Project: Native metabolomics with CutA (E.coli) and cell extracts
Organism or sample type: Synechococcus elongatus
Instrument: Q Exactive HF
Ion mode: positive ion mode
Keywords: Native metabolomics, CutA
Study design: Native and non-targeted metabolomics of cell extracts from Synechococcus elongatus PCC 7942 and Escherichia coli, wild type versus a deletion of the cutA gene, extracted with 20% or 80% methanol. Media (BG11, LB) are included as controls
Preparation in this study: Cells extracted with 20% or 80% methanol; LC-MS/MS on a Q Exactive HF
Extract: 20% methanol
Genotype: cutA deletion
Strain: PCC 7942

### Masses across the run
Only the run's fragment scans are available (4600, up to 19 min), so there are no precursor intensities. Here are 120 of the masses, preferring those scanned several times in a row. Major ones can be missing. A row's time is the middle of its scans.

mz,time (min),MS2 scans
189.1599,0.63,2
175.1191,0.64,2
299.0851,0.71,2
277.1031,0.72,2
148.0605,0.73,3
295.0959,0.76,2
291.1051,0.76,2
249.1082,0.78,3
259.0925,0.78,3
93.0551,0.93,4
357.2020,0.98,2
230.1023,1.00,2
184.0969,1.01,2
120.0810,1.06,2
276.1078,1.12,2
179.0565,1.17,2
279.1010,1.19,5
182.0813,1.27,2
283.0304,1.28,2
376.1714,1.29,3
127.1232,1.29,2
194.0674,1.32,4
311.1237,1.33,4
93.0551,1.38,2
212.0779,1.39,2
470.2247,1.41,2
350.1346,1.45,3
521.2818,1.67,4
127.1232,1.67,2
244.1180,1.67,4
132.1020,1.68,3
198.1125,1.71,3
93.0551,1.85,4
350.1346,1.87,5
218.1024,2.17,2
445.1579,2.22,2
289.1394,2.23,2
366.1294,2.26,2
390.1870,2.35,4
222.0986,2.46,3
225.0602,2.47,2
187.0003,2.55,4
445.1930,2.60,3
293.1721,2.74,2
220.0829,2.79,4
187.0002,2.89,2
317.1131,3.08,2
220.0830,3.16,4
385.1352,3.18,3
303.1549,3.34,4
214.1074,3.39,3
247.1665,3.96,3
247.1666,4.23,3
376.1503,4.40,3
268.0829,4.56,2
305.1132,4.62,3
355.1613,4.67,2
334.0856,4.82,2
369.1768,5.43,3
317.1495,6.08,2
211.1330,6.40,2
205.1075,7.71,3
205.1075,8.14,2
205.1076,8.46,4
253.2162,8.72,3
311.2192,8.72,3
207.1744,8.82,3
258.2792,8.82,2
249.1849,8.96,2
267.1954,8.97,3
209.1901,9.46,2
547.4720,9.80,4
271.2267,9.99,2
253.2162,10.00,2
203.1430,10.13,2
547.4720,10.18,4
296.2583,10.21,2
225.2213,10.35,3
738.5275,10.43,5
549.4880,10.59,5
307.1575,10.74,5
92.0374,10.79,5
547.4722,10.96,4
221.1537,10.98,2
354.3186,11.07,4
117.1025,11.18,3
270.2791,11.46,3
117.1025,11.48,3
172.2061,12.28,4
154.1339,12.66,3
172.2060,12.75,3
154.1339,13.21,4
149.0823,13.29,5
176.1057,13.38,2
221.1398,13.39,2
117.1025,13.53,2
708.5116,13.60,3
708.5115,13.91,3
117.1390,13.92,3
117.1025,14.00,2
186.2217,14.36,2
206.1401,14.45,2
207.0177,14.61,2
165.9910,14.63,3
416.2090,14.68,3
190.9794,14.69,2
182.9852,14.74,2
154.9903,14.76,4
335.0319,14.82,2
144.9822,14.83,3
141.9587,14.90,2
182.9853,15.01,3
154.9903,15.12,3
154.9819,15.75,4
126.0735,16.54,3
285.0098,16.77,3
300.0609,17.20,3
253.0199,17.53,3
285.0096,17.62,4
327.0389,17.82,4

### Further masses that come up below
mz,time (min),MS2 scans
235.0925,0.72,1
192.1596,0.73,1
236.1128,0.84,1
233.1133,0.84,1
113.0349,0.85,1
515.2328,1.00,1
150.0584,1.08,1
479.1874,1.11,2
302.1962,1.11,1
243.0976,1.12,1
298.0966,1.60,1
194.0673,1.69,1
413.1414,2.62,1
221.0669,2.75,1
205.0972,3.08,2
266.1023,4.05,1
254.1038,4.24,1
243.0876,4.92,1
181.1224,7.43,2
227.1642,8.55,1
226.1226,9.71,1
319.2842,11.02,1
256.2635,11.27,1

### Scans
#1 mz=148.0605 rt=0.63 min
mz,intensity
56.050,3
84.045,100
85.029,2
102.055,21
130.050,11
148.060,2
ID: [M+H]+, C5H9NO4, NC(CCC(=O)O)C(=O)O, glutamic acid [level 2] Regioisomers cannot be ruled out by MS2.
Peaks:
148.060: precursor
130.050: C5H8NO3+ (H2O lost)
102.055: C4H8NO2+ (CH2O2 lost)
85.029: C4H5O2+ (CH5NO2 lost)
84.045: C4H6NO+ (CH2O2 + H2O lost)
56.050: C3H6N+ (C2H4O4 lost)

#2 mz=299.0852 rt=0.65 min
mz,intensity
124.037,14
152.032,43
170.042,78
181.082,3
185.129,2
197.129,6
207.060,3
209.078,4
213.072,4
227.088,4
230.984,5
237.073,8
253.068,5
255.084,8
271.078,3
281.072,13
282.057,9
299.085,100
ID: Tentatively .gamma.-Glutamyl-L-glutamic Acid, NC(CCC(=O)NC(CCC(=O)O)C(=O)O)C(=O)O (C10H16N2O7, [M+Na]+). Likely class: Carboxylic acids and derivatives.
Peaks:
299.085: precursor
227.088: C6H15N2O7+ (C4HNa lost)
213.072: C5H13N2O7+ (C5H3Na lost)
170.042: C5H9NNaO4+
152.032: C5H7NNaO3+
124.037: C4H7NNaO2+
Chance of each structure for C10H16N2O7 [M+Na]+:
0.65 .gamma.-Glutamyl-L-glutamic Acid, NC(CCC(=O)NC(CCC(=O)O)C(=O)O)C(=O)O
0.23 Glu-glu, NC(CCC(=O)O)C(=O)NC(CCC(=O)O)C(=O)O
0.12 something else

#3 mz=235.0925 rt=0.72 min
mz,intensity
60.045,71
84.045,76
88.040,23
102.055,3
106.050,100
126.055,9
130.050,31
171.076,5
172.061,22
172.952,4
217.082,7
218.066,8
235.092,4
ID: Tentatively H-glu-ser-oh, NC(CCC(=O)O)C(=O)NC(CO)C(=O)O or a related isomer (C8H14N2O6, [M+H]+). Likely class: Carboxylic acids and derivatives.
Peaks:
235.092: precursor
218.066: C8H12NO6+ (NH3 lost)
217.082: C8H13N2O5+ (H2O lost)
172.061: C7H10NO4+ (CH5NO2 lost)
171.076: C7H11N2O3+ (CH2O2 + H2O lost)
130.050: C5H8NO3+
126.055: C6H8NO2+
106.050: C3H8NO3+
88.040: C3H6NO2+
84.045: C4H6NO+
60.045: C2H6NO+

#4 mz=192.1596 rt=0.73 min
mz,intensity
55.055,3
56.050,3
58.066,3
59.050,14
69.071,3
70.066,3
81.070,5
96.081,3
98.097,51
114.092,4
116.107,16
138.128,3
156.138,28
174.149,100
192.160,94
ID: C9H21NO3, seen as [M+H]+. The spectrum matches Triisopropanolamine, CC(O)CN(CC(C)O)CC(C)O (MSI level 2). No standard was run, so an isomer is possible.
Peaks:
192.160: precursor
174.149: C9H20NO2+ (H2O lost)
156.138: C9H18NO+ (2 H2O lost)
138.128: C9H16N+ (3 H2O lost)
116.107: C6H14NO+ (C3H8O2 lost)
114.092: C6H12NO+
98.097: C6H12N+
96.081: C6H10N+
81.070: C6H9+
59.050: C3H7O+

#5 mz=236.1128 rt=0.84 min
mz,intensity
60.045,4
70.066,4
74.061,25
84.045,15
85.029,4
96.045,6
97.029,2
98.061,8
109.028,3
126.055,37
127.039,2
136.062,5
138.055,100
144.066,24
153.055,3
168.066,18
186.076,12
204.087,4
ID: Likely Methyl 2-acetamido-2-deoxy-glucopyranoside, COC1OC(CO)C(O)C(O)C1NC(C)=O or a close isomer (C9H17NO6, [M+H]+). Likely class: Organooxygen compounds.
Peaks:
204.087: C8H14NO5+ (CH4O lost)
186.076: C8H12NO4+
168.066: C8H10NO3+
144.066: C6H10NO3+ (C3H8O3 lost)
138.055: C7H8NO2+
126.055: C6H8NO2+
98.061: C5H8NO+
96.045: C5H6NO+
84.045: C4H6NO+
74.061: C3H8NO+
60.045: C2H6NO+

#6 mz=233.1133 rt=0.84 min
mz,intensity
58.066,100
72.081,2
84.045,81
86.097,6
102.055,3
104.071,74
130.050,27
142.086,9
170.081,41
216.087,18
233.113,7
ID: Likely gamma-Glutamyl-2-aminobutyric acid, CCC(NC(=O)CCC(N)C(=O)O)C(=O)O (C9H16N2O5, [M+H]+). Likely class: Carboxylic acids and derivatives.
Peaks:
233.113: precursor
216.087: C9H14NO5+ (NH3 lost)
170.081: C8H12NO3+ (CH5NO2 lost)
142.086: C7H12NO2+ (C2H5NO3 lost)
130.050: C5H8NO3+
104.071: C4H10NO2+
86.097: C5H12N+
84.045: C4H6NO+
58.066: C3H8N+
Chance of each structure for C9H16N2O5 [M+H]+:
0.83 gamma-Glutamyl-2-aminobutyric acid, CCC(NC(=O)CCC(N)C(=O)O)C(=O)O
0.17 something else

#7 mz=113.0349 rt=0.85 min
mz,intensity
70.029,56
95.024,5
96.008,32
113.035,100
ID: Likely Uracil, O=c1cc[nH]c(=O)[nH]1 or a close isomer (C4H4N2O2, [M+H]+). Likely class: Diazines.
Peaks:
113.035: precursor
96.008: C4H2NO2+ (NH3 lost)
95.024: C4H3N2O+ (H2O lost)
70.029: C3H4NO+ (HNCO lost)
Chance of each structure for C4H4N2O2 [M+H]+:
0.27 Uracil, O=c1cc[nH]c(=O)[nH]1
0.73 something else

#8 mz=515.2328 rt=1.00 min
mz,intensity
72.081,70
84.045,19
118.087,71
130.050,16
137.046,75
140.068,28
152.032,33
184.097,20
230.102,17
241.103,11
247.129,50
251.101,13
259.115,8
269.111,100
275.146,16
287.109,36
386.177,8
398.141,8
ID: Tentatively gamma-glutamylvaline, CC(C)C(NC(=O)CCC(N)C(=O)O)C(=O)O (C10H18N2O5, [2M+Na]+). Likely class: Carboxylic acids and derivatives. Another ion of the same compound would help confirm this.
Peaks:
386.177: C13H28N3O10+
287.109: C8H19N2O9+
269.111: C10H18N2NaO5+
251.101: C10H16N2NaO4+
247.129: C10H19N2O5+
241.103: C7H17N2O7+
230.102: C8H14N4O4+•
184.097: C9H14NO3+
152.032: C5H7NNaO3+
140.068: C5H11NNaO2+
137.046: C5H5N4O+
130.050: C5H8NO3+
118.087: C5H12NO2+
84.045: C4H6NO+
72.081: C4H10N+

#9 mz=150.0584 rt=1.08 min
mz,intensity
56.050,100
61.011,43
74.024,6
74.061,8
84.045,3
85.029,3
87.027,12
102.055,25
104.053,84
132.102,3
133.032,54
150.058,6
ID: Methionine, C5H11NO2S, [M+H]+, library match (level 2). SMILES CSCCC(N)C(=O)O Regioisomers cannot be ruled out by MS2.
Peaks:
150.058: precursor
133.032: C5H9O2S+ (NH3 lost)
104.053: C4H10NS+ (CH2O2 lost)
102.055: C4H8NO2+ (CH4S lost)
87.027: C4H7S+ (CH5NO2 lost)
85.029: C4H5O2+
84.045: C4H6NO+
74.061: C3H8NO+ (C2H4OS lost)
74.024: C2H4NO2+ (C3H8S lost)
61.011: C2H5S+ (C3H7NO2 lost)
56.050: C3H6N+ (C2H6O2S lost)

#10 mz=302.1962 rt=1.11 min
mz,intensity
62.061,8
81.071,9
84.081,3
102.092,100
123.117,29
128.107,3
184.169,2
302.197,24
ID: Tentatively CC1(C)CC(OC(=O)CCC(=O)O)CC(C)(C)N1CCO (C15H27NO5, [M+H]+).
Peaks:
302.197: precursor
123.117: C9H15+
102.092: C5H12NO+
81.071: C6H9+
62.061: C2H8NO+
Chance of each structure for C15H27NO5 [M+H]+:
0.51 CC1(C)CC(OC(=O)CCC(=O)O)CC(C)(C)N1CCO
0.05 CC1(C)CC(O)CC(C)(C)N1CCOC(=O)CCC(=O)O
0.04 CCON1C(C)(C)CC(OC(=O)CCC(=O)O)CC1(C)C
0.03 CC(O)N1C(C)(C)CC(OC(=O)CCC(=O)O)CC1(C)C
0.37 something else

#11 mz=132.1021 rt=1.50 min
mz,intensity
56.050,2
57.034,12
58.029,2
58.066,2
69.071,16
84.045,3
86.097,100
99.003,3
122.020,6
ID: Likely Leucine, CC(C)CC(N)C(=O)O or a close isomer (C6H13NO2, [M+H]+).
Peaks:
86.097: C5H12N+ (CH2O2 lost)
69.071: C5H9+ (CH5NO2 lost)
57.034: C3H5O+ (C3H9NO lost)
Chance of each structure for C6H13NO2 [M+H]+:
0.30 Leucine, CC(C)CC(N)C(=O)O
0.70 something else

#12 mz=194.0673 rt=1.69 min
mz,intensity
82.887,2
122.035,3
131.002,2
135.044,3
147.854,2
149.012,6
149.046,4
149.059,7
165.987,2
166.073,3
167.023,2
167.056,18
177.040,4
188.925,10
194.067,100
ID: Tentatively 6-(hydroxymethyl)-2-imino-1H-pteridin-4-ol, N=c1nc(O)c2nc(CO)cnc2[nH]1 (C7H7N5O2, [M+H]+).
Peaks:
194.067: precursor
177.040: C7H5N4O2+ (NH3 lost)
167.056: C6H7N4O2+ (HCN lost)
166.073: C6H8N5O+ (CO lost)
149.046: C6H5N4O+ (CH3NO lost)
135.044: C6H5N3O+•
122.035: C5H4N3O+ (C2H4N2O lost)
Chance of each structure for C7H7N5O2 [M+H]+:
0.55 6-(hydroxymethyl)-2-imino-1H-pteridin-4-ol, N=c1nc(O)c2nc(CO)cnc2[nH]1
0.45 something else

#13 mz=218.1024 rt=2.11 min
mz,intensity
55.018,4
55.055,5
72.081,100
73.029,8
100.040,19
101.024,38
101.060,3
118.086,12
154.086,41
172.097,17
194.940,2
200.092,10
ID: Tentatively 2-(3-carboxypropanoylamino)-3-methylbutanoic acid, CC(C)C(NC(=O)CCC(=O)O)C(=O)O or a related isomer (C9H15NO5, [M+H]+). Likely class: Carboxylic acids and derivatives.
Peaks:
200.092: C9H14NO4+ (H2O lost)
172.097: C8H14NO3+ (CH2O2 lost)
154.086: C8H12NO2+ (CH2O2 + H2O lost)
118.086: C5H12NO2+
101.024: C4H5O3+
100.040: C4H6NO2+
73.029: C3H5O2+
72.081: C4H10N+
55.055: C4H7+
55.018: C3H3O+
Chance of each structure for C9H15NO5 [M+H]+:
0.42 2-(3-carboxypropanoylamino)-3-methylbutanoic acid, CC(C)C(NC(=O)CCC(=O)O)C(=O)O
0.58 something else

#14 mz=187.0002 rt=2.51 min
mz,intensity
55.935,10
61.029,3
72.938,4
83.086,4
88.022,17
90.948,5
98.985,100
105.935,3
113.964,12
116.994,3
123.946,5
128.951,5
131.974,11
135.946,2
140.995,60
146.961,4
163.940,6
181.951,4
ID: Likely 3-phosphoglyceric acid, O=C(O)C(O)COP(=O)(O)O (C3H7O7P, [M+H]+). Likely class: Organooxygen compounds.
Peaks:
140.995: C2H6O5P+ (CH2O2 lost)
98.985: H4O4P+ (C3H4O3 lost)
Chance of each structure for C3H7O7P [M+H]+:
0.74 3-phosphoglyceric acid, O=C(O)C(O)COP(=O)(O)O
0.07 2-phosphoglyceric acid, O=C(O)C(CO)OP(=O)(O)O
0.19 something else

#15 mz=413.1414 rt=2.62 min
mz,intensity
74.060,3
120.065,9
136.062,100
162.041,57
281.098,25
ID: N6-Threonylcarbamoyladenosine, C15H20N6O8, [M+H]+, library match (level 2). SMILES CC(O)C(NC(=O)Nc1ncnc2c1ncn2C1OC(CO)C(O)C1O)C(=O)O.
Peaks:
281.098: C9H17N2O8+
136.062: C5H6N5+ protonated adenine
120.065: C4H10NO3+
74.060: C3H8NO+

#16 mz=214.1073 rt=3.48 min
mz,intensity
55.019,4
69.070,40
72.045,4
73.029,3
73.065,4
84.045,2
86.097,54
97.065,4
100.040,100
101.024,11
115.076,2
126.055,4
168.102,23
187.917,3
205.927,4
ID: Tentatively 2-(3-carboxypropanoylamino)-3-methylpentanoic acid, CCC(C)C(NC(=O)CCC(=O)O)C(=O)O or a related isomer (C10H17NO5, [M+H-H2O]+). Likely class: Carboxylic acids and derivatives.
Peaks:
168.102: C9H14NO2+ (CH2O2 lost)
101.024: C4H5O3+
100.040: C4H6NO2+
86.097: C5H12N+
73.065: C4H9O+
69.070: C5H9+
55.019: C3H3O+

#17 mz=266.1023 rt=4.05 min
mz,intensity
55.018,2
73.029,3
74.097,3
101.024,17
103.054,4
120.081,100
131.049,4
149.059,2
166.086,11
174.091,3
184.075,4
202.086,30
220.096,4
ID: Tentatively N-succinyl-phenylalanine, O=C(O)CCC(=O)NC(Cc1ccccc1)C(=O)O or a related isomer (C13H15NO5, [M+H]+). Likely class: Carboxylic acids and derivatives.
Peaks:
202.086: C12H12NO2+ (CH2O2 + H2O lost)
166.086: C9H12NO2+
131.049: C9H7O+
120.081: C8H10N+
101.024: C4H5O3+
Chance of each structure for C13H15NO5 [M+H]+:
0.43 N-succinyl-phenylalanine, O=C(O)CCC(=O)NC(Cc1ccccc1)C(=O)O
0.57 something else

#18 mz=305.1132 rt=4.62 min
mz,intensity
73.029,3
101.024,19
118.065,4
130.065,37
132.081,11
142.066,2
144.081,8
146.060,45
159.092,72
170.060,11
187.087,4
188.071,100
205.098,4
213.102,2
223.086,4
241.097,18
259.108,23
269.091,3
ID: 2-(3-carboxypropanoylamino)-3-indol-3-ylpropanoic acid, C15H16N2O5, [M+H]+, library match (level 2). SMILES O=C(O)CCC(=O)NC(Cc1c[nH]c2ccccc12)C(=O)O.
Peaks:
259.108: C14H15N2O3+ (CH2O2 lost)
241.097: C14H13N2O2+ (CH2O2 + H2O lost)
223.086: C14H11N2O+
213.102: C13H13N2O+ (C2H4O4 lost)
205.098: C11H13N2O2+
188.071: C11H10NO2+
187.087: C11H11N2O+
170.060: C11H8NO+
159.092: C10H11N2+ tryptophan immonium
146.060: C9H8NO+
144.081: C10H10N+
142.066: C10H8N+
132.081: C9H10N+
130.065: C9H8N+ indolylmethyl (quinolinium)
118.065: C8H8N+
101.024: C4H5O3+
73.029: C3H5O2+

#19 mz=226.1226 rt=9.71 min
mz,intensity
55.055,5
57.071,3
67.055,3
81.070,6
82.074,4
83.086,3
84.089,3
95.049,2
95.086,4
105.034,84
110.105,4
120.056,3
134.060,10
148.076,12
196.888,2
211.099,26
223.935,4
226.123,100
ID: Tentatively [4-(dimethylamino)phenyl]-phenylmethanone, CN(C)c1ccc(C(=O)c2ccccc2)cc1 (C15H15NO, [M+H]+). Likely class: Benzene and substituted derivatives.
Peaks:
226.123: precursor
211.099: C14H13NO+•
148.076: C9H10NO+ (C6H6 lost)
134.060: C8H8NO+ (C7H8 lost)
105.034: C7H5O+
95.086: C7H11+
81.070: C6H9+
55.055: C4H7+
Chance of each structure for C15H15NO [M+H]+:
0.69 [4-(dimethylamino)phenyl]-phenylmethanone, CN(C)c1ccc(C(=O)c2ccccc2)cc1
0.31 something else

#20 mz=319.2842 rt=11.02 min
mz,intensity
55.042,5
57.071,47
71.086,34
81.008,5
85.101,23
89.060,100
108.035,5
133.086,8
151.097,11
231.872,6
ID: C18H38O4, seen as [M+H]+. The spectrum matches Triethylene Glycol Monododecyl Ether, CCCCCCCCCCCCOCCOCCOCCO (MSI level 2). Chain isomers are possible.
Peaks:
151.097: C6H15O4+
85.101: C6H13+
71.086: C5H11+
57.071: C4H9+

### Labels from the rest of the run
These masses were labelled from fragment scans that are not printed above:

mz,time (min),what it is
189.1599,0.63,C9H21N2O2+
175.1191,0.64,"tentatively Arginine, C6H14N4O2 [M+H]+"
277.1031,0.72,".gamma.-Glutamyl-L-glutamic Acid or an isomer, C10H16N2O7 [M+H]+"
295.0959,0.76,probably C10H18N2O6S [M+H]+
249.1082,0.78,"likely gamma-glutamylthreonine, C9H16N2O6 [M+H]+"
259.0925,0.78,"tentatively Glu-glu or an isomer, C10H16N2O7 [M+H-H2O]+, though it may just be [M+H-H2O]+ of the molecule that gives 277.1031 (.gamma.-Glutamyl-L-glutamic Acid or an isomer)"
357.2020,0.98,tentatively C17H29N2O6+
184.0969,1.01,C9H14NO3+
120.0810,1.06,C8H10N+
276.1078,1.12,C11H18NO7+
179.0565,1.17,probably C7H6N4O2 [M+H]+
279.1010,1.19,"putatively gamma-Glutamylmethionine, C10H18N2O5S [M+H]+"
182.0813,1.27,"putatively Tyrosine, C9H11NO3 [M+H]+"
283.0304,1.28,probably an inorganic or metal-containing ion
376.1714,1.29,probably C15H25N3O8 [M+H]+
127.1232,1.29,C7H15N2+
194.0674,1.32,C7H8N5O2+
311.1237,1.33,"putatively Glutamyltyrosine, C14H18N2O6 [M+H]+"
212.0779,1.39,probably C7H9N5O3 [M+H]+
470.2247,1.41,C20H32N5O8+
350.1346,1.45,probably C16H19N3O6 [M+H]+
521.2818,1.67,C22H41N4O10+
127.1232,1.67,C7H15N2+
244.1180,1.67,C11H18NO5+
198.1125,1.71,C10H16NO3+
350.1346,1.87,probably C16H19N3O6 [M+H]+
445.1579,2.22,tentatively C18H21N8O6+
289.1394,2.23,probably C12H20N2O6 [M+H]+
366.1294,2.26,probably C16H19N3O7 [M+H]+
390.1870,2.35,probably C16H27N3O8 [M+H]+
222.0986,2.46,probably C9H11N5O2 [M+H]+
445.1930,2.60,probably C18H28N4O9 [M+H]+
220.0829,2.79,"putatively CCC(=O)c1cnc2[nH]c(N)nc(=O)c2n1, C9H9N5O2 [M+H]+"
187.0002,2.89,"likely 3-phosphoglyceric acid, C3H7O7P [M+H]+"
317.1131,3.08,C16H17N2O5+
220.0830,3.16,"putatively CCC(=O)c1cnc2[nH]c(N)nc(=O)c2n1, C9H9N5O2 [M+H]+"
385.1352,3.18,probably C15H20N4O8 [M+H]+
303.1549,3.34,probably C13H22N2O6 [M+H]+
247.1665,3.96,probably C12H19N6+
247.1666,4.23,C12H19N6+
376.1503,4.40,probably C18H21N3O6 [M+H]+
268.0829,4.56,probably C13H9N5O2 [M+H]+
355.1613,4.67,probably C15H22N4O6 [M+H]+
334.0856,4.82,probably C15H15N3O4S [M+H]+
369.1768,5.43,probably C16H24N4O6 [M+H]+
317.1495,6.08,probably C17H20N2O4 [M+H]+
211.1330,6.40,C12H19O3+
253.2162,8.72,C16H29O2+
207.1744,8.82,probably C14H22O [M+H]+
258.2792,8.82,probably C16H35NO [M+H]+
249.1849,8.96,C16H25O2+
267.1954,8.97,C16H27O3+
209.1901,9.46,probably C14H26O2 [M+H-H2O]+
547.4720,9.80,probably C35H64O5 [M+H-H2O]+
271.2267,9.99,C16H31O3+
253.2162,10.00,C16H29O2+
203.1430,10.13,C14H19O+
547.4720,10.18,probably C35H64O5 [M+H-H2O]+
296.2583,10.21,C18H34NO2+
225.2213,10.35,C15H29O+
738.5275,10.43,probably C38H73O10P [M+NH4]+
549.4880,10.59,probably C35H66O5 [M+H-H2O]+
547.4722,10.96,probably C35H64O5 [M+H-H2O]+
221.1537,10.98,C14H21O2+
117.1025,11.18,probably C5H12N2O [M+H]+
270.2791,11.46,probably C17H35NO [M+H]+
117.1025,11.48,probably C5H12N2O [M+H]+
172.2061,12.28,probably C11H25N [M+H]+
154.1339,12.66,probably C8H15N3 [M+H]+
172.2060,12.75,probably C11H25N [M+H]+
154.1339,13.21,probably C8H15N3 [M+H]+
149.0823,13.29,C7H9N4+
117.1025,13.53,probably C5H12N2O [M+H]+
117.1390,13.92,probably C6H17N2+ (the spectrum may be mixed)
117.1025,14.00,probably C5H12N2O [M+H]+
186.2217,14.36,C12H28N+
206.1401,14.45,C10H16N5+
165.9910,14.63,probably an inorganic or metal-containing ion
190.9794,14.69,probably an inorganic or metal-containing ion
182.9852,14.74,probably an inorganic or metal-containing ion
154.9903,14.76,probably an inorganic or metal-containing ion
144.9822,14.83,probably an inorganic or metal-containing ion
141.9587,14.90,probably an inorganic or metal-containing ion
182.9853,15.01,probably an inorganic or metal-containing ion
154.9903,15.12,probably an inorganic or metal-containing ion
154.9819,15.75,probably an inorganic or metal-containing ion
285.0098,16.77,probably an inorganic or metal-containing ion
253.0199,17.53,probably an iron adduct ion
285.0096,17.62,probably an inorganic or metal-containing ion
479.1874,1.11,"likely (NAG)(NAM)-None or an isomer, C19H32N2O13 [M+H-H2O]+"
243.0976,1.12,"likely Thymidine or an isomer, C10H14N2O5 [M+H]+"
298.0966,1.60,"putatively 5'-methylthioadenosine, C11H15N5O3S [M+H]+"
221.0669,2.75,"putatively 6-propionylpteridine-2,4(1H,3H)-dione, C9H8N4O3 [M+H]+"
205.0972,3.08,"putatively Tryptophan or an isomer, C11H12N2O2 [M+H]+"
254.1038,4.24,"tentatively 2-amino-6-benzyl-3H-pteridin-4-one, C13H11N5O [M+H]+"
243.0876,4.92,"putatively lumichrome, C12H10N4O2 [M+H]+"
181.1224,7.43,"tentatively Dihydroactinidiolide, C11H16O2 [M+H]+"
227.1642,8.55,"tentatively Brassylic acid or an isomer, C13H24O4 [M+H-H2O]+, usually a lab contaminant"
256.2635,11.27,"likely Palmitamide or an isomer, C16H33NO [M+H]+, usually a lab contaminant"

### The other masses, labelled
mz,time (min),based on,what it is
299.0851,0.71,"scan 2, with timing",probably [M+Na]+ of the molecule that gives 277.1031 (.gamma.-Glutamyl-L-glutamic Acid or an isomer)
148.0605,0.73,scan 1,"putatively glutamic acid, C5H9NO4 [M+H]+"
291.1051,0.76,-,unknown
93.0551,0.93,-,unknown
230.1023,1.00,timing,probably [M+H-NH3]+ of the molecule that gives 515.2328 (tentatively gamma-glutamylvaline)
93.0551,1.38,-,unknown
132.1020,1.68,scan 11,"likely Leucine or an isomer, C6H13NO2 [M+H]+"
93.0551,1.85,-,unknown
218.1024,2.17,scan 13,"tentatively 2-(3-carboxypropanoylamino)-3-methylbutanoic acid or an isomer, C9H15NO5 [M+H]+"
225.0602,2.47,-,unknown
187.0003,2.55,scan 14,"likely 3-phosphoglyceric acid, C3H7O7P [M+H]+"
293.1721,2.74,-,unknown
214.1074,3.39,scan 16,"tentatively 2-(3-carboxypropanoylamino)-3-methylpentanoic acid or an isomer, C10H17NO5 [M+H-H2O]+"
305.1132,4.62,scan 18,"putatively 2-(3-carboxypropanoylamino)-3-indol-3-ylpropanoic acid, C15H16N2O5 [M+H]+"
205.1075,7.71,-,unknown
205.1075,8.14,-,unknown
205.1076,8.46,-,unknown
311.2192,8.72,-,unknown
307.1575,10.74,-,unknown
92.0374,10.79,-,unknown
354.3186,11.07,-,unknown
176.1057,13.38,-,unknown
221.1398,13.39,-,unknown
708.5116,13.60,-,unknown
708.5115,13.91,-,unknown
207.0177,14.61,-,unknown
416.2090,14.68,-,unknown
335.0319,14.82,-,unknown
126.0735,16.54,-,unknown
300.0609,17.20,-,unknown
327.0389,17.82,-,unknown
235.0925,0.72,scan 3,"tentatively H-glu-ser-oh or an isomer, C8H14N2O6 [M+H]+"
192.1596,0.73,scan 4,"putatively Triisopropanolamine, C9H21NO3 [M+H]+, usually a lab contaminant"
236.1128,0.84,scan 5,"likely Methyl 2-acetamido-2-deoxy-glucopyranoside or an isomer, C9H17NO6 [M+H]+"
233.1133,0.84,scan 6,"likely gamma-Glutamyl-2-aminobutyric acid, C9H16N2O5 [M+H]+"
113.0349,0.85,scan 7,"likely Uracil or an isomer, C4H4N2O2 [M+H]+"
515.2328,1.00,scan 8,"tentatively gamma-glutamylvaline, C10H18N2O5 [2M+Na]+"
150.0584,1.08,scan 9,"putatively Methionine, C5H11NO2S [M+H]+"
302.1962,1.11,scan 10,"tentatively CC1(C)CC(OC(=O)CCC(=O)O)CC(C)(C)N1CCO, C15H27NO5 [M+H]+, usually a lab contaminant"
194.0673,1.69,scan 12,"tentatively 6-(hydroxymethyl)-2-imino-1H-pteridin-4-ol, C7H7N5O2 [M+H]+"
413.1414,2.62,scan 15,"putatively N6-Threonylcarbamoyladenosine, C15H20N6O8 [M+H]+"
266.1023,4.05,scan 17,"tentatively N-succinyl-phenylalanine or an isomer, C13H15NO5 [M+H]+"
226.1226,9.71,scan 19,"tentatively [4-(dimethylamino)phenyl]-phenylmethanone, C15H15NO [M+H]+, usually a lab contaminant"
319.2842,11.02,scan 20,"putatively Triethylene Glycol Monododecyl Ether or an isomer, C18H38O4 [M+H]+, usually a lab contaminant"

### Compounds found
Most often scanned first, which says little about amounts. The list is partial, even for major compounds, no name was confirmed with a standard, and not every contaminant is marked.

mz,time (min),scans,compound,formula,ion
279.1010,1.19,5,putatively gamma-Glutamylmethionine,C10H18N2O5S,[M+H]+
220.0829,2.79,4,putatively CCC(=O)c1cnc2[nH]c(N)nc(=O)c2n1,C9H9N5O2,[M+H]+
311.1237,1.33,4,putatively Glutamyltyrosine,C14H18N2O6,[M+H]+
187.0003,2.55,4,likely 3-phosphoglyceric acid,C3H7O7P,[M+H]+
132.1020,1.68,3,likely Leucine or an isomer,C6H13NO2,[M+H]+
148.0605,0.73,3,putatively glutamic acid,C5H9NO4,[M+H]+
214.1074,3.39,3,tentatively 2-(3-carboxypropanoylamino)-3-methylpentanoic acid or an isomer,C10H17NO5,[M+H-H2O]+
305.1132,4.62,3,putatively 2-(3-carboxypropanoylamino)-3-indol-3-ylpropanoic acid,C15H16N2O5,[M+H]+
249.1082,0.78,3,likely gamma-glutamylthreonine,C9H16N2O6,[M+H]+
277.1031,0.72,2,.gamma.-Glutamyl-L-glutamic Acid or an isomer,C10H16N2O7,[M+H]+
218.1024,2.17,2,tentatively 2-(3-carboxypropanoylamino)-3-methylbutanoic acid or an isomer,C9H15NO5,[M+H]+
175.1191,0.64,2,tentatively Arginine,C6H14N4O2,[M+H]+
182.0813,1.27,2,putatively Tyrosine,C9H11NO3,[M+H]+
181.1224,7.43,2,tentatively Dihydroactinidiolide,C11H16O2,[M+H]+
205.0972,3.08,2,putatively Tryptophan or an isomer,C11H12N2O2,[M+H]+
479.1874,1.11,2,likely (NAG)(NAM)-None or an isomer,C19H32N2O13,[M+H-H2O]+
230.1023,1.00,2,tentatively gamma-glutamylvaline,C10H18N2O5,probably [M+H-NH3]+
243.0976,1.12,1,likely Thymidine or an isomer,C10H14N2O5,[M+H]+
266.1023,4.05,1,tentatively N-succinyl-phenylalanine or an isomer,C13H15NO5,[M+H]+
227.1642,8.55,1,"tentatively Brassylic acid or an isomer, usually a lab contaminant",C13H24O4,[M+H-H2O]+
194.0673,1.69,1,tentatively 6-(hydroxymethyl)-2-imino-1H-pteridin-4-ol,C7H7N5O2,[M+H]+
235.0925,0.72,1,tentatively H-glu-ser-oh or an isomer,C8H14N2O6,[M+H]+
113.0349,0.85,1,likely Uracil or an isomer,C4H4N2O2,[M+H]+
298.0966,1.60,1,putatively 5'-methylthioadenosine,C11H15N5O3S,[M+H]+
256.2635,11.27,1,"likely Palmitamide or an isomer, usually a lab contaminant",C16H33NO,[M+H]+
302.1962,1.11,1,"tentatively CC1(C)CC(OC(=O)CCC(=O)O)CC(C)(C)N1CCO, usually a lab contaminant",C15H27NO5,[M+H]+
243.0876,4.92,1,putatively lumichrome,C12H10N4O2,[M+H]+
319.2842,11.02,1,"putatively Triethylene Glycol Monododecyl Ether or an isomer, usually a lab contaminant",C18H38O4,[M+H]+
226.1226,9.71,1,"tentatively [4-(dimethylamino)phenyl]-phenylmethanone, usually a lab contaminant",C15H15NO,[M+H]+
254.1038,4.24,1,tentatively 2-amino-6-benzyl-3H-pteridin-4-one,C13H11N5O,[M+H]+
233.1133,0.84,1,likely gamma-Glutamyl-2-aminobutyric acid,C9H16N2O5,[M+H]+
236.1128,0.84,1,likely Methyl 2-acetamido-2-deoxy-glucopyranoside or an isomer,C9H17NO6,[M+H]+
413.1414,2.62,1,putatively N6-Threonylcarbamoyladenosine,C15H20N6O8,[M+H]+
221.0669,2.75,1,"putatively 6-propionylpteridine-2,4(1H,3H)-dione",C9H8N4O3,[M+H]+
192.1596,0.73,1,"putatively Triisopropanolamine, usually a lab contaminant",C9H21NO3,[M+H]+
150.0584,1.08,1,putatively Methionine,C5H11NO2S,[M+H]+